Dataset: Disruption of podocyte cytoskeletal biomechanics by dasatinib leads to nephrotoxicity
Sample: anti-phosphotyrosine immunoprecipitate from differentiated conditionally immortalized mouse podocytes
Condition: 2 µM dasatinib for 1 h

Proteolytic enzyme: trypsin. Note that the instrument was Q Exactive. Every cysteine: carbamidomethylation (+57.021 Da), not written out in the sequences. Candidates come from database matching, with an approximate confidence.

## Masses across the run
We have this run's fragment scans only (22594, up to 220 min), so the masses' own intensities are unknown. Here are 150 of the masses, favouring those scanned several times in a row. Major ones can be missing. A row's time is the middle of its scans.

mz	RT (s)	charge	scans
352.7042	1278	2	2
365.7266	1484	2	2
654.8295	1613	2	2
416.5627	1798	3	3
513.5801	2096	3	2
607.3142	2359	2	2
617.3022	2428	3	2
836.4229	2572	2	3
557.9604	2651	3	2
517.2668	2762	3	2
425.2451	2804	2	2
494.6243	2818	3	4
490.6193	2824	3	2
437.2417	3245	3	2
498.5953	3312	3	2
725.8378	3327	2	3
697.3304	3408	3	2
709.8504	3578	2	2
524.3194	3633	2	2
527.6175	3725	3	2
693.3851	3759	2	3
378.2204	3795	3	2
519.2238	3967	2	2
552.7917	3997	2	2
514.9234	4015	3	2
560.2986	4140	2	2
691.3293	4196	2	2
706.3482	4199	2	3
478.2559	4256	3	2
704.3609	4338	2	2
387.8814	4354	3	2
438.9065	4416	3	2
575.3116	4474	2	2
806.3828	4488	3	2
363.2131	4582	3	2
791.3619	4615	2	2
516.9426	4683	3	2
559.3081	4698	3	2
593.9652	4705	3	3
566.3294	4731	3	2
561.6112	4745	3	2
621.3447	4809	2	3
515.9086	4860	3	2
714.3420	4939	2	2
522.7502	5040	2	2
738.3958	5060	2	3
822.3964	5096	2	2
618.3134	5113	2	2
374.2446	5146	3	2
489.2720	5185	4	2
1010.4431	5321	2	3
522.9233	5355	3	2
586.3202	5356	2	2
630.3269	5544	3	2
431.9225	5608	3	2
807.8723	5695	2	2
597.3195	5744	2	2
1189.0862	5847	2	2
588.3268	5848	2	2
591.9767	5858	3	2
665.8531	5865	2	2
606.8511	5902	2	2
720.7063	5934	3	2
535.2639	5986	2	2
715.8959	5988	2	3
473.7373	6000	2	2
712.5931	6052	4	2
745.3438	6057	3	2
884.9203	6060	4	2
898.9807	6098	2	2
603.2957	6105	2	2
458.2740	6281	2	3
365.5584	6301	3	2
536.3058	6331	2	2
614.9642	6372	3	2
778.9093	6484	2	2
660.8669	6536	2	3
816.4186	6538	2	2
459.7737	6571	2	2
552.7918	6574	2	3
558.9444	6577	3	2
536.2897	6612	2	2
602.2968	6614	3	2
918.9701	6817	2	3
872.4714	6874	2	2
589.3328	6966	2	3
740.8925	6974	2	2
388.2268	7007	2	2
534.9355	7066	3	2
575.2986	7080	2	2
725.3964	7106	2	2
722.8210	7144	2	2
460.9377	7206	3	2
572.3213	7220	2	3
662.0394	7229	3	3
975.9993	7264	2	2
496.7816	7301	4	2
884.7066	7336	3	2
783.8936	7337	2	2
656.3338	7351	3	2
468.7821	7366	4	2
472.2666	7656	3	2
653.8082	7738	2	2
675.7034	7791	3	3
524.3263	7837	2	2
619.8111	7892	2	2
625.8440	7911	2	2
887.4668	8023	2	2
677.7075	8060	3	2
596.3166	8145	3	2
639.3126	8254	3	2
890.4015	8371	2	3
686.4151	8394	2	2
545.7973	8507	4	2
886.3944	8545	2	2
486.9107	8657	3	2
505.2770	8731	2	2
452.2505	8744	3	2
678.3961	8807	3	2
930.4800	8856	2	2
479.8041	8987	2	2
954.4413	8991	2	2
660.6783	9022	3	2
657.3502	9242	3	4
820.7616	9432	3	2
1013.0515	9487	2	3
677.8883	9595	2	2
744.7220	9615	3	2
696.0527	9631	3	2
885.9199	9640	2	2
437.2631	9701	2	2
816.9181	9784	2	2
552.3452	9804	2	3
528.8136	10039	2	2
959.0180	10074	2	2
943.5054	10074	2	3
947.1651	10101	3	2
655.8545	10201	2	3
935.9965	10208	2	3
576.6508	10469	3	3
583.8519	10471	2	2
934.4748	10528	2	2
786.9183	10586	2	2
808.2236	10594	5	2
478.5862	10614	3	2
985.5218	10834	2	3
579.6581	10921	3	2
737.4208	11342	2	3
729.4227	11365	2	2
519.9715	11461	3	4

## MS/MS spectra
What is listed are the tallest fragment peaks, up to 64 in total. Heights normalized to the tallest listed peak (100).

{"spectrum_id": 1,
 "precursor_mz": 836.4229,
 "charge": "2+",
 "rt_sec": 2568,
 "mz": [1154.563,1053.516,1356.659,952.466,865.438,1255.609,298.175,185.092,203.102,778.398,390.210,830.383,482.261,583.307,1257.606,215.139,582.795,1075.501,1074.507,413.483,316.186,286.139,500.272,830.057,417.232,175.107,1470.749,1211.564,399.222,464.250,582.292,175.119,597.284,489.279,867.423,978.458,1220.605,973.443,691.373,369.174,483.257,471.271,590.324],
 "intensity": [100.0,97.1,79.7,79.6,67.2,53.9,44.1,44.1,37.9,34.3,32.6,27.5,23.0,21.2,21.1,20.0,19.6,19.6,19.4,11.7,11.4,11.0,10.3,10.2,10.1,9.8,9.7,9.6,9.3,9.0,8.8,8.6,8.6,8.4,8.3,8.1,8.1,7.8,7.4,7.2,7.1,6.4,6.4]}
Identified fragments:
1154.563,y12
1053.516,y11
1356.659,y14
952.466,y10
865.438,y9
1255.609,y13
298.175,b3-H2O
185.092,b2-H2O
203.102,b2
778.398,y8
390.210,y4
215.139,TI internal
316.186,b3
500.272,b5-H2O
417.232,b4
175.107,a2
399.222,b4-H2O
175.119,y1
489.279,y5
691.373,y7
471.271,y5-H2O
590.324,y6
Best candidate: TTITTTTSSSTTVGSAR, 99%

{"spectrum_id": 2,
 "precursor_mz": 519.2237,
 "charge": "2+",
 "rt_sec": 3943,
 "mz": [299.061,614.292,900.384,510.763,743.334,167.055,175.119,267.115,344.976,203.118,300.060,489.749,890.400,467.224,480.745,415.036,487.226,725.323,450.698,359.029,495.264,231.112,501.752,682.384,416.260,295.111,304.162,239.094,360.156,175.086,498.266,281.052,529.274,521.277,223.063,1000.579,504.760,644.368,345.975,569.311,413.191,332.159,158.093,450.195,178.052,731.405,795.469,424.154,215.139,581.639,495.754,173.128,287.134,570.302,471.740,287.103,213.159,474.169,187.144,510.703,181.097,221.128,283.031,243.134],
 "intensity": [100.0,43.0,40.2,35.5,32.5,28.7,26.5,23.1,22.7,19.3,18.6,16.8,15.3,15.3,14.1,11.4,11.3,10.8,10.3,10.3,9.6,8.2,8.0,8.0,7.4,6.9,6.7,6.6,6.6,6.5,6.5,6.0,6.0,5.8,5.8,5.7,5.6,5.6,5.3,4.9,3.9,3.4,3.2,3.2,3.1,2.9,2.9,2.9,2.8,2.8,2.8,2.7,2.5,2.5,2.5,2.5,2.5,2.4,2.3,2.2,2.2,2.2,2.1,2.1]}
Identified fragments:
614.292,y4
743.334,y5
175.119,y1
267.115,a2
890.400,y6
467.224,y3
487.226,p-CH4SO(2+)
725.323,y5-H2O
231.112,b2-CH4SO
295.111,b2
304.162,y2
360.156,b3-CH4SO
158.093,y1-NH3
450.195,y3-NH3
424.154,b3
287.134,y2-NH3
510.703,p-NH3(2+)
Best candidate: M(+15.99)FEFYER, 99%

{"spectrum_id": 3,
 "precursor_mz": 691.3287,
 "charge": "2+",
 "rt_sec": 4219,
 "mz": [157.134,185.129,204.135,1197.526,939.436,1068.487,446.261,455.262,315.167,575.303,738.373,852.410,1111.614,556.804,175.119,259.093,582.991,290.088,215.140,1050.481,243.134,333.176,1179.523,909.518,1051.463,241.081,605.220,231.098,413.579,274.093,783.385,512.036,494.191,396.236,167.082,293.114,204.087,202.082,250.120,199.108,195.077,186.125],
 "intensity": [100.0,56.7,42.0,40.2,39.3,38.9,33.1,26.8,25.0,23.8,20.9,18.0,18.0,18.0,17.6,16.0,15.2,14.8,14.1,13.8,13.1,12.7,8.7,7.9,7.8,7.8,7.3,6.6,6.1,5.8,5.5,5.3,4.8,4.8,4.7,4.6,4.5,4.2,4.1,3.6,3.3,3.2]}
Identified fragments:
157.134,a2
185.129,b2
204.135,y2
1197.526,y10
939.436,y8
1068.487,y9
446.261,y4
315.167,y3-H2O
575.303,y5
738.373,y6
852.410,y7
259.093,EE internal
215.140,LE-CO internal
1050.481,y9-H2O
243.134,LE internal
333.176,y3
1179.523,y10-H2O
1051.463,y9-NH3
241.081,EE-H2O internal
231.098,EE-CO internal
494.191,ESNY internal
293.114,YE internal
202.082,SN internal
186.125,y2-H2O
Best candidate: ALEESNYELEGK, 99%

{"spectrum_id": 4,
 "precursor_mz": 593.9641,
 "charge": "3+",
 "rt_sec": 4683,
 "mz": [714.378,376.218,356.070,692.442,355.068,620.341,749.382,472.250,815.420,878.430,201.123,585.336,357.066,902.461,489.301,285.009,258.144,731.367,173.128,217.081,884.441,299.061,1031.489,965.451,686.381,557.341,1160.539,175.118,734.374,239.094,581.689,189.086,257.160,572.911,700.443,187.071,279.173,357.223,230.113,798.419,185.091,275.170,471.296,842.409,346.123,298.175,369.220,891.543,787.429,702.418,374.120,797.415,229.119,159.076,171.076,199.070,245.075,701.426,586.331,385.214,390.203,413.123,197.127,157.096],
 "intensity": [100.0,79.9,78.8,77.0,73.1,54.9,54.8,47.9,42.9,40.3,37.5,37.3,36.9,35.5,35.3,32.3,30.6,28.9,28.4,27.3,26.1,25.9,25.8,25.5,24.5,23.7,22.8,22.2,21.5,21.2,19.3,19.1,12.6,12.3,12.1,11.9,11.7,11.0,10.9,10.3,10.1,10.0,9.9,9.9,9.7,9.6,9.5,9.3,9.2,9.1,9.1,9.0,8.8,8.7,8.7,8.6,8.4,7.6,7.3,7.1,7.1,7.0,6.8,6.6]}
Identified fragments:
714.378,b6
376.218,y3
620.341,y5
749.382,y6
472.250,b4
815.420,b7
878.430,y7
201.123,b2
585.336,b5
902.461,b8
489.301,y4
258.144,y2-NH3
731.367,y6-H2O
173.128,a2
217.081,SE internal
884.441,b8-H2O
1031.489,b9
965.451,y8
686.381,a6
557.341,a5
1160.539,b10
189.086,TS internal
257.160,y2-H2O
357.223,b3
230.113,TQ internal
275.170,y2
471.296,y4-H2O
346.123,SEE internal
787.429,a7
797.415,b7-H2O
229.119,DI internal
171.076,TS-H2O internal
199.070,SE-H2O internal
Best candidate: SIRDIETSEEMLTQK, 99%

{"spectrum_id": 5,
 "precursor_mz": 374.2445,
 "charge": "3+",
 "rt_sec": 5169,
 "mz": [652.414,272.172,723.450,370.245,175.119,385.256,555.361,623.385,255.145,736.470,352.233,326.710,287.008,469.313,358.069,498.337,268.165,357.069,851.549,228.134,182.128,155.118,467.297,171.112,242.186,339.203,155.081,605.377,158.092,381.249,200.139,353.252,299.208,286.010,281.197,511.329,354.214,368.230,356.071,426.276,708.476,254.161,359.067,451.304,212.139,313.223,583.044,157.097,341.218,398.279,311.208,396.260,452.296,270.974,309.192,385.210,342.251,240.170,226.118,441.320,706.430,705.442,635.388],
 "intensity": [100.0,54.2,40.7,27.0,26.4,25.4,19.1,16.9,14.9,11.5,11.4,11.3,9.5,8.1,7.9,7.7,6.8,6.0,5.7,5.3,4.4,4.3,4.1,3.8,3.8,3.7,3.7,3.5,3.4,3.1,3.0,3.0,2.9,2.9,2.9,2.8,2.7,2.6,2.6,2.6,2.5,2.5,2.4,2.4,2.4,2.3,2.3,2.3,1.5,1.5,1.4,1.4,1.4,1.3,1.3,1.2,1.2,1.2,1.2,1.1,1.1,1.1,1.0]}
Identified fragments:
652.414,y6
272.172,y2
723.450,y7
370.245,GLKA internal
175.119,y1
385.256,y3
555.361,y5
623.385,b7
255.145,y2-NH3
736.470,b8
326.710,y6(2+)
469.313,b5
498.337,y4
268.165,PGI internal
851.549,y8
171.112,GL internal
242.186,a3
339.203,APGI internal
155.081,PG internal
605.377,b7-H2O
158.092,y1-NH3
381.249,b4-NH3
200.139,KA internal
299.208,GLK internal
511.329,y10(2+)
354.214,KAPG internal
368.230,y3-NH3
426.276,y8(2+)
708.476,a8
254.161,y2-H2O
451.304,b5-H2O
313.223,LKA internal
157.097,b2
398.279,b4
226.118,APG internal
441.320,a5
706.430,y7-NH3
635.388,y6-NH3
Best candidate: VGLKAPGIIPR, 99%

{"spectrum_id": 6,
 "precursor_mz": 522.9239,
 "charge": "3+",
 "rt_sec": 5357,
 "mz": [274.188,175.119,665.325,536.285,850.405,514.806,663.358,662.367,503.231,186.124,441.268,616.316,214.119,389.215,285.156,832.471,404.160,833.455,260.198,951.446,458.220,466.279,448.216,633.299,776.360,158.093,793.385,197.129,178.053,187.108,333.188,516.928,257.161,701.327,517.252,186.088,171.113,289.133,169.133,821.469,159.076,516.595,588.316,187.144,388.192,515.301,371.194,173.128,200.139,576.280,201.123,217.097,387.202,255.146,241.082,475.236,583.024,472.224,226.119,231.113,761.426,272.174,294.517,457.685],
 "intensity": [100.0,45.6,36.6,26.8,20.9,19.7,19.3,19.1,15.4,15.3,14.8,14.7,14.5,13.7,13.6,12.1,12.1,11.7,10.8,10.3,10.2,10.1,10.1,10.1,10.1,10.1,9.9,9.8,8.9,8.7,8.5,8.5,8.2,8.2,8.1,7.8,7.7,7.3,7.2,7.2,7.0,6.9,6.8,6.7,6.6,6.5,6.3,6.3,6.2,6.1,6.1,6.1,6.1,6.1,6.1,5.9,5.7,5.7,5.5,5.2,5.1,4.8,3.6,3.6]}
Identified fragments:
274.188,y2
175.119,y1
665.325,y5
536.285,y4
850.405,y7
503.231,b4
616.316,b5
389.215,y3
404.160,b3
951.446,y8
776.360,y6-NH3
158.093,y1-NH3
793.385,y6
257.161,y2-NH3
517.252,p-NH3(3+)
186.088,GQ internal
289.133,b2
159.076,TG internal
588.316,a5
388.192,y6-H2O(2+)
475.236,a4
Best candidate: CKDVLTGQEFDVR, 99%

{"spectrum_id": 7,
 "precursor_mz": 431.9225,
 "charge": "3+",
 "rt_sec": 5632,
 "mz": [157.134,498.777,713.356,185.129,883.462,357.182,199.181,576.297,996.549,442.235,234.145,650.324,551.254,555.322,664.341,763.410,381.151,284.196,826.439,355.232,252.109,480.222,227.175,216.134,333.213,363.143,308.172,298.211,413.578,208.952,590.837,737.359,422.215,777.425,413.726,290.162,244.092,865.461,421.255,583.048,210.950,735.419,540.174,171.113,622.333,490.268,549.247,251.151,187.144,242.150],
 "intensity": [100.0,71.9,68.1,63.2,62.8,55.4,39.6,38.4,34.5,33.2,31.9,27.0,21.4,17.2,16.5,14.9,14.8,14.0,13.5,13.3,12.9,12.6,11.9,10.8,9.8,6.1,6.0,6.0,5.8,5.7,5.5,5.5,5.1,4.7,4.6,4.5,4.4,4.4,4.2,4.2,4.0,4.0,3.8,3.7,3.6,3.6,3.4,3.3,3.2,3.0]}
Identified fragments:
157.134,a2
498.777,y9(2+)
713.356,y6
185.129,b2
883.462,y8
357.182,y6(2+)
199.181,IL-CO internal
576.297,y5
996.549,y9
442.235,y8(2+)
234.145,y2
555.322,y10(2+)
381.151,HNE internal
284.196,ILG internal
826.439,y7
355.232,AILG internal
252.109,HN internal
480.222,HNEV internal
227.175,IL internal
216.134,y2-H2O
333.213,y3
363.143,HNE-H2O internal
308.172,GIH internal
298.211,b3
590.837,y11(2+)
422.215,GIHN internal
413.726,y7(2+)
244.092,NE internal
865.461,y8-H2O
421.255,LGIH internal
171.113,LG internal
490.268,y9-NH3(2+)
251.151,IH internal
Best candidate: LAILGIHNEVSK, 99%

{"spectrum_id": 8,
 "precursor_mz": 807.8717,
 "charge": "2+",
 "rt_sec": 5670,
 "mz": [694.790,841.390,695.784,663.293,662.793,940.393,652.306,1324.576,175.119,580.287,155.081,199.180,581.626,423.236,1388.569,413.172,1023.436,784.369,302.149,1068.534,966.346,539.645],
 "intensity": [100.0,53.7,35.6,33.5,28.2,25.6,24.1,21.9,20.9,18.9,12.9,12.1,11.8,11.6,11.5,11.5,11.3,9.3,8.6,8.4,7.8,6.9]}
Identified fragments:
694.790,y12(2+)
663.293,y12-CH4SO(2+) iso1
662.793,y12-CH4SO(2+)
940.393,y8
652.306,y6
1324.576,y12-CH4SO
175.119,y1
155.081,PG internal
199.180,a2
423.236,y3
1388.569,y12
1023.436,y9-CH4SO
302.149,PGF internal
Best candidate: IIPGFM(+15.99)CQGGDFTR, 90%

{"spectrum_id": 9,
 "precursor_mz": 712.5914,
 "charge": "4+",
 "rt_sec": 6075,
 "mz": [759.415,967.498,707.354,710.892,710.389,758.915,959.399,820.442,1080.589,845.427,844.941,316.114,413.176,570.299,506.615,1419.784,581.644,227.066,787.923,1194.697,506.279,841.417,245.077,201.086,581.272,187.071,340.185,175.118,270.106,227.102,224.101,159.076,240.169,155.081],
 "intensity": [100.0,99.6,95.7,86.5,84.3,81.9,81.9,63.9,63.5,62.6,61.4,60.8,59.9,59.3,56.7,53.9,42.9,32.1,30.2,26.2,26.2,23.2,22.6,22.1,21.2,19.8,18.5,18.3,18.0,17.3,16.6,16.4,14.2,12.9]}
Identified fragments:
759.415,y14(2+) iso1
967.498,y9
707.354,y7
710.892,y13(2+) iso1
710.389,y13(2+)
758.915,y14(2+)
959.399,b9
820.442,y8
1080.589,y10
844.941,y16(2+)
316.114,GEE internal
570.299,y6
1419.784,y13
227.066,ED-H2O internal
506.279,y14(3+)
245.077,ED internal
201.086,AE internal
187.071,GE internal
340.185,PEL internal
270.106,DGP internal
227.102,PE internal
159.076,SA internal
155.081,GP internal
Best candidate: IGEEQSAEDAEDGPPELLFIHGGHTAK, 90%

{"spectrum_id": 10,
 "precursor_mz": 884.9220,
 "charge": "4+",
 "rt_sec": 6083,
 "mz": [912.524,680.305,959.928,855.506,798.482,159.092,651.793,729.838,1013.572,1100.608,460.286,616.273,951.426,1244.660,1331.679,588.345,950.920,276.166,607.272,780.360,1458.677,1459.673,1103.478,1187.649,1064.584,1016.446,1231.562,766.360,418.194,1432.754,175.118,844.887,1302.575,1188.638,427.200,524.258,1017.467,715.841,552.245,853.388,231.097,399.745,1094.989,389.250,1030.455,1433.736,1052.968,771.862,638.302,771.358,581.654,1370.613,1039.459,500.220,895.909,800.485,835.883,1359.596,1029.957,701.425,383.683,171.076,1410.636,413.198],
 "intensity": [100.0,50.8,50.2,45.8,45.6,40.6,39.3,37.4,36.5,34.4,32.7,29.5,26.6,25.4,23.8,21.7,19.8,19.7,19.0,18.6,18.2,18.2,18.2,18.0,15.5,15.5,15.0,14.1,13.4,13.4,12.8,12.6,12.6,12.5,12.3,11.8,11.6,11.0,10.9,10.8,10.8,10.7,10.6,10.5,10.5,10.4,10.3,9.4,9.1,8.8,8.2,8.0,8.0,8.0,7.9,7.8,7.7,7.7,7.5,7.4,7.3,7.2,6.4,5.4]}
Identified fragments:
912.524,y9
680.305,b12(2+)
959.928,b17(2+)
855.506,y8
798.482,y7
159.092,immonium W
651.793,b11(2+)
729.838,b13(2+)
1013.572,y10
1100.608,y11
460.286,y4
616.273,b10(2+)
951.426,b17-NH3(2+)
1244.660,y13
1331.679,y14
588.345,y5
950.920,b17-H2O(2+)
276.166,y2
607.272,b10-H2O(2+)
780.360,b14(2+)
1458.677,b13
1459.673,b13 iso1
1103.478,b9
1187.649,y12
1016.446,b8
1231.562,b10
766.360,b6
418.194,b7-H2O(2+)
1432.754,y15
175.118,y1
844.887,b15(2+)
1302.575,b11
427.200,b7(2+)
524.258,b4
552.245,b9(2+)
853.388,b7
231.097,TE internal
399.745,y7(2+)
1094.989,b19-NH3(2+)
389.250,y3
1052.968,b18(2+)
771.862,b14-NH3(2+)
638.302,b5
771.358,b14-H2O(2+)
500.220,b8-NH3(2+)
835.883,b15-H2O(2+)
1359.596,b12
701.425,y6
383.683,b6(2+)
Best candidate: RTEHNQSYSQAGVTETEWTSGSSTGGPLQALTR, 99%

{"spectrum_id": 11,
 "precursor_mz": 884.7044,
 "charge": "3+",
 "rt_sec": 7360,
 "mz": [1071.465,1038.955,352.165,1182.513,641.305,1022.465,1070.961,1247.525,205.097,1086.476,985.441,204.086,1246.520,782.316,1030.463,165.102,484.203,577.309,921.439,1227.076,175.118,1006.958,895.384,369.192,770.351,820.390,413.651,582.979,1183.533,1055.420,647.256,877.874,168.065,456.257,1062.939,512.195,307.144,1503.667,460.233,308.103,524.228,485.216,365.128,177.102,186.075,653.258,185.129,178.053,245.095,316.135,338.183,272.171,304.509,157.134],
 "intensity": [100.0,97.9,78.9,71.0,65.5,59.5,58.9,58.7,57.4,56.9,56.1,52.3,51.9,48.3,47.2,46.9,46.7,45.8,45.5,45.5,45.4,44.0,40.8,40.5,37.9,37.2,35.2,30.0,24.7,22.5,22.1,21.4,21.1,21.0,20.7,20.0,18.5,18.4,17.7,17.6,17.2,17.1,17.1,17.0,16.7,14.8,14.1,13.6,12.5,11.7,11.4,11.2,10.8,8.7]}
Identified fragments:
1071.465,y18(2+) iso1
1038.955,y18-CH4SO(2+)
352.165,b3
1182.513,y10-CH4SO
641.305,y5
1070.961,y18(2+)
1247.525,y10 iso1
205.097,b2
1086.476,y9
985.441,y8
1246.520,y10
484.203,a4
577.309,y5-CH4SO
921.439,y8-CH4SO
175.118,y1
770.351,y6
820.390,y7-CH4SO
647.256,b11(2+)
877.874,y14(2+)
512.195,b4
524.228,PM(+15.99)AAH internal
485.216,y3
365.128,GFC internal
177.102,a2
316.135,PM(+15.99)A internal
338.183,y2
Best candidate: FGFCPM(+15.99)AAHEEICTTNEGVM(+15.99)YR, 99%

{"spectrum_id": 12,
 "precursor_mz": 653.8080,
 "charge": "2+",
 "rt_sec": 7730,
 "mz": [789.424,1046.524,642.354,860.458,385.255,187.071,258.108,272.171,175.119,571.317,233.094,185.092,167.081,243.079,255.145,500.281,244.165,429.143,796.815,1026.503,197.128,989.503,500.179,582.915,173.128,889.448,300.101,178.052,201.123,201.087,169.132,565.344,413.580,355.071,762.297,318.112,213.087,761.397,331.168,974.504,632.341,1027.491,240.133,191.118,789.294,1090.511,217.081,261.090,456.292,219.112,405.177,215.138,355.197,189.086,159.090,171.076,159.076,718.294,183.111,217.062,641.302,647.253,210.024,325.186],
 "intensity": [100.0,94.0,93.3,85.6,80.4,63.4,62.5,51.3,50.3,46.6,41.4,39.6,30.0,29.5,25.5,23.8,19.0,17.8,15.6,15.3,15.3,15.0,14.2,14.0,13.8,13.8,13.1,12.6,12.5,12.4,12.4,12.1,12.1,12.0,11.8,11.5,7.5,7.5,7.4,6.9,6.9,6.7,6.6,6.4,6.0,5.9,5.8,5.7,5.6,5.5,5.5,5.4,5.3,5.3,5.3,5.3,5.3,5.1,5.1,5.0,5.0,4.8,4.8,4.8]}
Identified fragments:
789.424,y7
1046.524,y10
642.354,y6
860.458,y8
385.255,y3
187.071,GE internal
258.108,GEA internal
272.171,y2
175.119,y1
571.317,y5
233.094,a2
243.079,b2-H2O
255.145,y2-NH3
500.281,y4
429.143,b4-H2O
989.503,y9
500.179,b5-H2O
300.101,b3-H2O
201.087,EA internal
318.112,b3
191.118,AF-CO internal
261.090,b2
219.112,AF internal
405.177,GEAF internal
159.076,GE-CO internal
647.253,b6-H2O
Best candidate: EMGEAFAADIPR, 99%

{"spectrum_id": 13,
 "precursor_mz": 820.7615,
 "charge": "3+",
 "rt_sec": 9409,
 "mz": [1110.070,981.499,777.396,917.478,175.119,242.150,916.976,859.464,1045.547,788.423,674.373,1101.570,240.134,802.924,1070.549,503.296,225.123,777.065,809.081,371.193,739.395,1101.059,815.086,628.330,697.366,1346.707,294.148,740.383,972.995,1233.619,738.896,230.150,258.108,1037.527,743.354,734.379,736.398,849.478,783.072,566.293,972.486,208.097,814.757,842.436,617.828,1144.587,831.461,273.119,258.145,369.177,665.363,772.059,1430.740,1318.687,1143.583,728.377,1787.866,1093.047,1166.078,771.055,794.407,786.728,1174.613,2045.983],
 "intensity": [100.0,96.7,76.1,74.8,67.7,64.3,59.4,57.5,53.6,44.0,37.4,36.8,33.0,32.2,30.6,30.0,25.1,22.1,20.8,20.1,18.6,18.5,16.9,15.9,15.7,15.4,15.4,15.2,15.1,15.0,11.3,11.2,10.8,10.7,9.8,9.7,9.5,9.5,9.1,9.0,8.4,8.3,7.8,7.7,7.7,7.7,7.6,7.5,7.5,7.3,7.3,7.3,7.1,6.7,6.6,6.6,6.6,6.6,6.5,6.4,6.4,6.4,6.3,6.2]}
Identified fragments:
1110.070,y18(2+)
981.499,y16(2+)
917.478,y15(2+) iso1
175.119,y1
242.150,b2
916.976,y15(2+)
859.464,y14(2+)
1045.547,y17(2+)
674.373,y11(2+)
1101.570,y18-H2O(2+) iso1
240.134,EK-H2O internal
802.924,y13(2+)
503.296,y8(2+)
225.123,b2-NH3
371.193,b3
739.395,y12(2+) iso1
1101.059,y18-H2O(2+)
815.086,p-NH3(3+)
628.330,b5
697.366,y17(3+)
740.383,y18(3+)
972.995,y16-H2O(2+) iso1
738.896,y12(2+)
230.150,EK-CO internal
258.108,QE internal
743.354,b6
736.398,y6
849.478,y7
783.072,y19(3+)
566.293,y4
972.486,y16-H2O(2+)
814.757,p-H2O(3+)
617.828,y10(2+)
273.119,y2-NH3
258.145,EK internal
665.363,y5
1143.583,b19(2+)
794.407,y13-NH3(2+)
Best candidate: LQEKEDLQELNDRLAVYIDR, 99%

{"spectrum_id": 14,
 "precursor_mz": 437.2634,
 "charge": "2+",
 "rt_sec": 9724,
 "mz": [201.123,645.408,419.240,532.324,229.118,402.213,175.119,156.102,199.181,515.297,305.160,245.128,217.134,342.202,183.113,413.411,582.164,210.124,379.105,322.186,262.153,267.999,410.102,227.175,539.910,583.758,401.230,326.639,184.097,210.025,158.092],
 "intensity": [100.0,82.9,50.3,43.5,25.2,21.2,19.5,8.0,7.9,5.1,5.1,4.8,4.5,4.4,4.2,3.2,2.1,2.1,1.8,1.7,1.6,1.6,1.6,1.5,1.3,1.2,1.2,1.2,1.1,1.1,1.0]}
Identified fragments:
201.123,a2
645.408,y5
419.240,y3
532.324,y4
229.118,b2
402.213,y3-NH3
175.119,y1
199.181,II-CO internal
515.297,y4-NH3
305.160,y2-NH3
245.128,PF internal
217.134,PF-CO internal
342.202,b3
322.186,y2
227.175,II internal
401.230,y3-H2O
158.092,y1-NH3
Best candidate: DIILPFR, 99%

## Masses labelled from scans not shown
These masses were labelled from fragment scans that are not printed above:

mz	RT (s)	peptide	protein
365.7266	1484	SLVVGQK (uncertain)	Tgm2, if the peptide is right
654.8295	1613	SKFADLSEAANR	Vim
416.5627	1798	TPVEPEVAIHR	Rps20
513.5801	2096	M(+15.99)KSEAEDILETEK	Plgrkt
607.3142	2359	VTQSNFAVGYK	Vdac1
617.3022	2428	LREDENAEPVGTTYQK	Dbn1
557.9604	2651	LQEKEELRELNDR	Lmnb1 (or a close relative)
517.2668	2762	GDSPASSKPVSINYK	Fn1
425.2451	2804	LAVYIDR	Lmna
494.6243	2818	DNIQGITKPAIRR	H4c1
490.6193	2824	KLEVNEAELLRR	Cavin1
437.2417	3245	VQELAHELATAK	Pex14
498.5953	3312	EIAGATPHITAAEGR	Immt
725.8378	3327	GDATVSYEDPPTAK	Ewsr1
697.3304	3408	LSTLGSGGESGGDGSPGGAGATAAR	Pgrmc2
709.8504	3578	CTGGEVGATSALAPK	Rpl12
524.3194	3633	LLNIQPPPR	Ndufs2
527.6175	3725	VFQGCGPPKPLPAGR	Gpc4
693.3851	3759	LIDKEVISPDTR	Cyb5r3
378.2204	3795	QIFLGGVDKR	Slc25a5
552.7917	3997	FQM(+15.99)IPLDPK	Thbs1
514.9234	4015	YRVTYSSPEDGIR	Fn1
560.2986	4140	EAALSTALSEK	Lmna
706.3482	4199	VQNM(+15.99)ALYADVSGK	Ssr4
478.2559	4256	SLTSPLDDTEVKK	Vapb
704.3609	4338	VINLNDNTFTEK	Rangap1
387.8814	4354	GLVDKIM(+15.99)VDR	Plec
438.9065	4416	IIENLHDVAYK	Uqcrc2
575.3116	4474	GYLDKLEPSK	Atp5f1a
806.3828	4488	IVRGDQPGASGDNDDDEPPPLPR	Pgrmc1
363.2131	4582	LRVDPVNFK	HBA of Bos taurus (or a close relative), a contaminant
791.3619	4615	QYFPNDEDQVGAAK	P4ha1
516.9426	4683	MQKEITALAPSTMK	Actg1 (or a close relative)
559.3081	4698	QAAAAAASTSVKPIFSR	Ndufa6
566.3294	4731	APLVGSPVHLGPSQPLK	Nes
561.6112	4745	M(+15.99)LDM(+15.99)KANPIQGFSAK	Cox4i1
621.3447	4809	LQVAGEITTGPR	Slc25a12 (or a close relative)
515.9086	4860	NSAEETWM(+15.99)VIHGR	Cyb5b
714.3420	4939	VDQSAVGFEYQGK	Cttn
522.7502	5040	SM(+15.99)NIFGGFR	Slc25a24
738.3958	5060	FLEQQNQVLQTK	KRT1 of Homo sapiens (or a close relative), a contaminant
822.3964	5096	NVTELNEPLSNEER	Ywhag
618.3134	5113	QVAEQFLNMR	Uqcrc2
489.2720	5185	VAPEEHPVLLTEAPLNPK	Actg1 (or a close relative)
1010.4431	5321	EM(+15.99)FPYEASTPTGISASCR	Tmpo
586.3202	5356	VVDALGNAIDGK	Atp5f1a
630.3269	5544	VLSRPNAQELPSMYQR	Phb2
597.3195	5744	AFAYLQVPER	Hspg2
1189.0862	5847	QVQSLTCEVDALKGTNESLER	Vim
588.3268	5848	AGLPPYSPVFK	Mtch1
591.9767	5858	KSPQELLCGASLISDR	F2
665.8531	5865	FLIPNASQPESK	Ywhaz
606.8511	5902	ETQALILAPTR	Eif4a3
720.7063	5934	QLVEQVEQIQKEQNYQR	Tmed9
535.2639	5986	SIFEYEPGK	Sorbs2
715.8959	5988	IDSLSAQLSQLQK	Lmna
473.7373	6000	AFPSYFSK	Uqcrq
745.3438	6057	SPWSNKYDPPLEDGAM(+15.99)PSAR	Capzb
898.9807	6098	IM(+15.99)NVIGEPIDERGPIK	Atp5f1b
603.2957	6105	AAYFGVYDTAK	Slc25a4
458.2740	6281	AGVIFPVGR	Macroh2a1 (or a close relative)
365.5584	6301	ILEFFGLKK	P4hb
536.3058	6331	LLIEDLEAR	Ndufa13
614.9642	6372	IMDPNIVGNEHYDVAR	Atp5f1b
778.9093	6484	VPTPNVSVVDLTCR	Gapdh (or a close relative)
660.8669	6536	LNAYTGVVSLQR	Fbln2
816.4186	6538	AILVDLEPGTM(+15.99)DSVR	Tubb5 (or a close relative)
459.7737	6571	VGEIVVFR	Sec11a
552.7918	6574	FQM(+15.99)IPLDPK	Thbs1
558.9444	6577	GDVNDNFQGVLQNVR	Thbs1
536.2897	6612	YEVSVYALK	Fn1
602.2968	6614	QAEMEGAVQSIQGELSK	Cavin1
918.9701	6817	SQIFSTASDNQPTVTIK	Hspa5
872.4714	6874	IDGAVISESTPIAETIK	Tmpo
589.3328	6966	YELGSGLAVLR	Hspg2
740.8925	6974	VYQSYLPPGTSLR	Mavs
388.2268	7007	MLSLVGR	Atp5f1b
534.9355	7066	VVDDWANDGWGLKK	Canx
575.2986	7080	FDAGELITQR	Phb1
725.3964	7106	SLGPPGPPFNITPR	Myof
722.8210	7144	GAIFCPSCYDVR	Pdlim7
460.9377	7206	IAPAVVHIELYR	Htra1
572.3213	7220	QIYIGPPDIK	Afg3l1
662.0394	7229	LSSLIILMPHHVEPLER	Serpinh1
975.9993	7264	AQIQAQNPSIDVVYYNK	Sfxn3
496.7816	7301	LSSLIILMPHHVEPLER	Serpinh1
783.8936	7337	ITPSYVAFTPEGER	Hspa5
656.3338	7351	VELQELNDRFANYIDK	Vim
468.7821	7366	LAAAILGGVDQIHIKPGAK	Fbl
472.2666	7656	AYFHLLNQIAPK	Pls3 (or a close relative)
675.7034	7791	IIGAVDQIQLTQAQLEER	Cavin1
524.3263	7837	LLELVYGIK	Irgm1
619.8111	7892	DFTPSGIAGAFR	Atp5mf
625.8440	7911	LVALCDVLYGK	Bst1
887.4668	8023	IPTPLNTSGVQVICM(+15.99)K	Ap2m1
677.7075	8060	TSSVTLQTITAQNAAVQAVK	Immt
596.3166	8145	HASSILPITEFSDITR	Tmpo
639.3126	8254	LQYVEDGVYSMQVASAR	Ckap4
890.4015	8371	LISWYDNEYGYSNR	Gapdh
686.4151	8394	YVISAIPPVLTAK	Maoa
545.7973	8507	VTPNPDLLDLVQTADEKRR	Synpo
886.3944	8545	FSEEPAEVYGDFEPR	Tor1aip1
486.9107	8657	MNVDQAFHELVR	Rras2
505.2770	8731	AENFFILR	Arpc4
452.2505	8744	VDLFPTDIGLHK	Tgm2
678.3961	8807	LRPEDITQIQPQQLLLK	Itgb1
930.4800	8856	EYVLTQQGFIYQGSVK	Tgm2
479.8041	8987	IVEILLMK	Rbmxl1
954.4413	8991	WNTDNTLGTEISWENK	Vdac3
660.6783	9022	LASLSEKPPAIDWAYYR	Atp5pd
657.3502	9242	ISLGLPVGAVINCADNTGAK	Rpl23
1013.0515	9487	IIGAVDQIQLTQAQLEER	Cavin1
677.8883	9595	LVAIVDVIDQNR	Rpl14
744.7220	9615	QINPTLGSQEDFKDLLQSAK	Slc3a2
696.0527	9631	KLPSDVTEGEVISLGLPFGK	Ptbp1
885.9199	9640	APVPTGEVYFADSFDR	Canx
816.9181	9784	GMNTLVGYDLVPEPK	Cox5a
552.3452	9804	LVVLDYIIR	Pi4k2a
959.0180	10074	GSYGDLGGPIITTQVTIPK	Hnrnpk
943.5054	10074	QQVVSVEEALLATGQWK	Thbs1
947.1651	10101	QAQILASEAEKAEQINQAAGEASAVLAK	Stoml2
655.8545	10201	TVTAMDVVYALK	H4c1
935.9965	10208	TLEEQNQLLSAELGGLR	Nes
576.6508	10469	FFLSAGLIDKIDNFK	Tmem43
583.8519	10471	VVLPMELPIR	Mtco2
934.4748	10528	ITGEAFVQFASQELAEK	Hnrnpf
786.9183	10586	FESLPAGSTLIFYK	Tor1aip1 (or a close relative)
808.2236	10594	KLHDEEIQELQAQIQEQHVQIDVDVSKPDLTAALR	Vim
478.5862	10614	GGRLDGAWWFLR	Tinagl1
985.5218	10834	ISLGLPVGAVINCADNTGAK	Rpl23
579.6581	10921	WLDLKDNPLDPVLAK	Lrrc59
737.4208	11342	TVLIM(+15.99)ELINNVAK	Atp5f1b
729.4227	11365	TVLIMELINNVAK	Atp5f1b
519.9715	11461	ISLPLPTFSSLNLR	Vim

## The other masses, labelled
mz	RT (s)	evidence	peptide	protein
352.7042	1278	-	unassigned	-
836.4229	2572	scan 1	TTITTTTSSSTTVGSAR	Myadm
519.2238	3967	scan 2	M(+15.99)FEFYER	Ndufs2
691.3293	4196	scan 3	ALEESNYELEGK	KRT10 of Homo sapiens (or a close relative), a contaminant
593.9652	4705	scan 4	SIRDIETSEEMLTQK	Ikbip
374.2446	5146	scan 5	VGLKAPGIIPR	Atp5f1a
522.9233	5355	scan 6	CKDVLTGQEFDVR	Gpd2
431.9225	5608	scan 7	LAILGIHNEVSK	Actn1
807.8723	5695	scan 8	IIPGFM(+15.99)CQGGDFTR	Ppia
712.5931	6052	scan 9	IGEEQSAEDAEDGPPELLFIHGGHTAK	Rbbp7
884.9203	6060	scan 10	RTEHNQSYSQAGVTETEWTSGSSTGGPLQALTR	Tmpo
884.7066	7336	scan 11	FGFCPM(+15.99)AAHEEICTTNEGVM(+15.99)YR	Fn1
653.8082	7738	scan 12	EMGEAFAADIPR	Ap2a1
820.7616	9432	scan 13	LQEKEDLQELNDRLAVYIDR	Lmna
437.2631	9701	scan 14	DIILPFR	Ap2m1
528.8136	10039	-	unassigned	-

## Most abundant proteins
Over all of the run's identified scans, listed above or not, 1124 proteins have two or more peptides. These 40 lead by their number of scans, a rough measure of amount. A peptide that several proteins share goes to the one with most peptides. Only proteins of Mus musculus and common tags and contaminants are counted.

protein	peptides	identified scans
Vimentin (Vim, P20152)	100	2867
Actin, cytoplasmic 2 (Actg1, P63260) (or a close relative)	49	1632
Fibronectin (Fn1, P11276)	110	505
Prelamin-A/C (Lmna, P48678)	58	392
ATP synthase F(1) complex catalytic subunit beta, mitochondrial (Atp5f1b, P56480)	31	386
Thrombospondin-1 (Thbs1, P35441)	61	268
Alpha-actinin-1 (Actn1, Q7TPR4)	64	265
ATP synthase F(1) complex subunit alpha, mitochondrial (Atp5f1a, Q03265)	32	240
Histone H4 (H4c1, P62806)	17	199
Plectin (Plec, Q9QXS1)	122	192
Basement membrane-specific heparan sulfate proteoglycan core protein (Hspg2, Q05793)	86	175
Actin, alpha cardiac muscle 1 (Actc1, P68033) (or a close relative)	12	155
Tubulointerstitial nephritis antigen-like (Tinagl1, Q99JR5)	29	139
Histone H2B type 1-C/E/G (H2bc4, Q6ZWY9) (or a close relative)	13	136
Non-selective voltage-gated ion channel VDAC1 (Vdac1, Q60932)	30	117
Cytoskeleton-associated protein 4 (Ckap4, Q8BMK4)	31	115
Caveolae-associated protein 1 (Cavin1, O54724)	18	112
Alpha-actinin-4 (Actn4, P57780)	38	99
Fibulin-2 (Fbln2, P37889)	33	97
Protein-glutamine gamma-glutamyltransferase 2 (Tgm2, P21981)	31	95
Sorbin and SH3 domain-containing protein 2 (Sorbs2, Q3UTJ2)	26	91
Ig gamma-1 chain C region, membrane-bound form (Ighg1, P01869)	11	91
Lamin-B1 (Lmnb1, P14733)	36	88
Nestin (Nes, Q6P5H2)	37	85
Serpin H1 (Serpinh1, P19324)	21	85
Filamin-A (Flna, Q8BTM8)	51	81
Synaptopodin (Synpo, Q8CC35)	28	81
Lamina-associated polypeptide 2, isoforms beta/delta/epsilon/gamma (Tmpo, Q61029)	25	81
Calnexin (Canx, P35564)	25	79
Histone H2A type 2-A (Hist2h2aa1, Q6GSS7) (or a close relative)	10	79
Heat shock cognate 71 kDa protein (Hspa8, P63017)	25	77
Endoplasmic reticulum chaperone BiP (Hspa5, P20029)	28	72
Heterogeneous nuclear ribonucleoprotein M (Hnrnpm, Q9D0E1)	26	72
Core histone macro-H2A.1 (Macroh2a1, Q9QZQ8)	16	72
MICOS complex subunit Mic60 (Immt, Q8CAQ8)	33	67
Transmembrane protein 43 (Tmem43, Q9DBS1)	22	67
Dolichyl-diphosphooligosaccharide--protein glycosyltransferase subunit 1 (Rpn1, Q91YQ5)	29	65
Heterogeneous nuclear ribonucleoprotein H (Hnrnph1, O35737)	13	64
Cytochrome b-c1 complex subunit 2, mitochondrial (Uqcrc2, Q9DB77)	18	63
Polyadenylate-binding protein 1 (Pabpc1, P29341)	23	61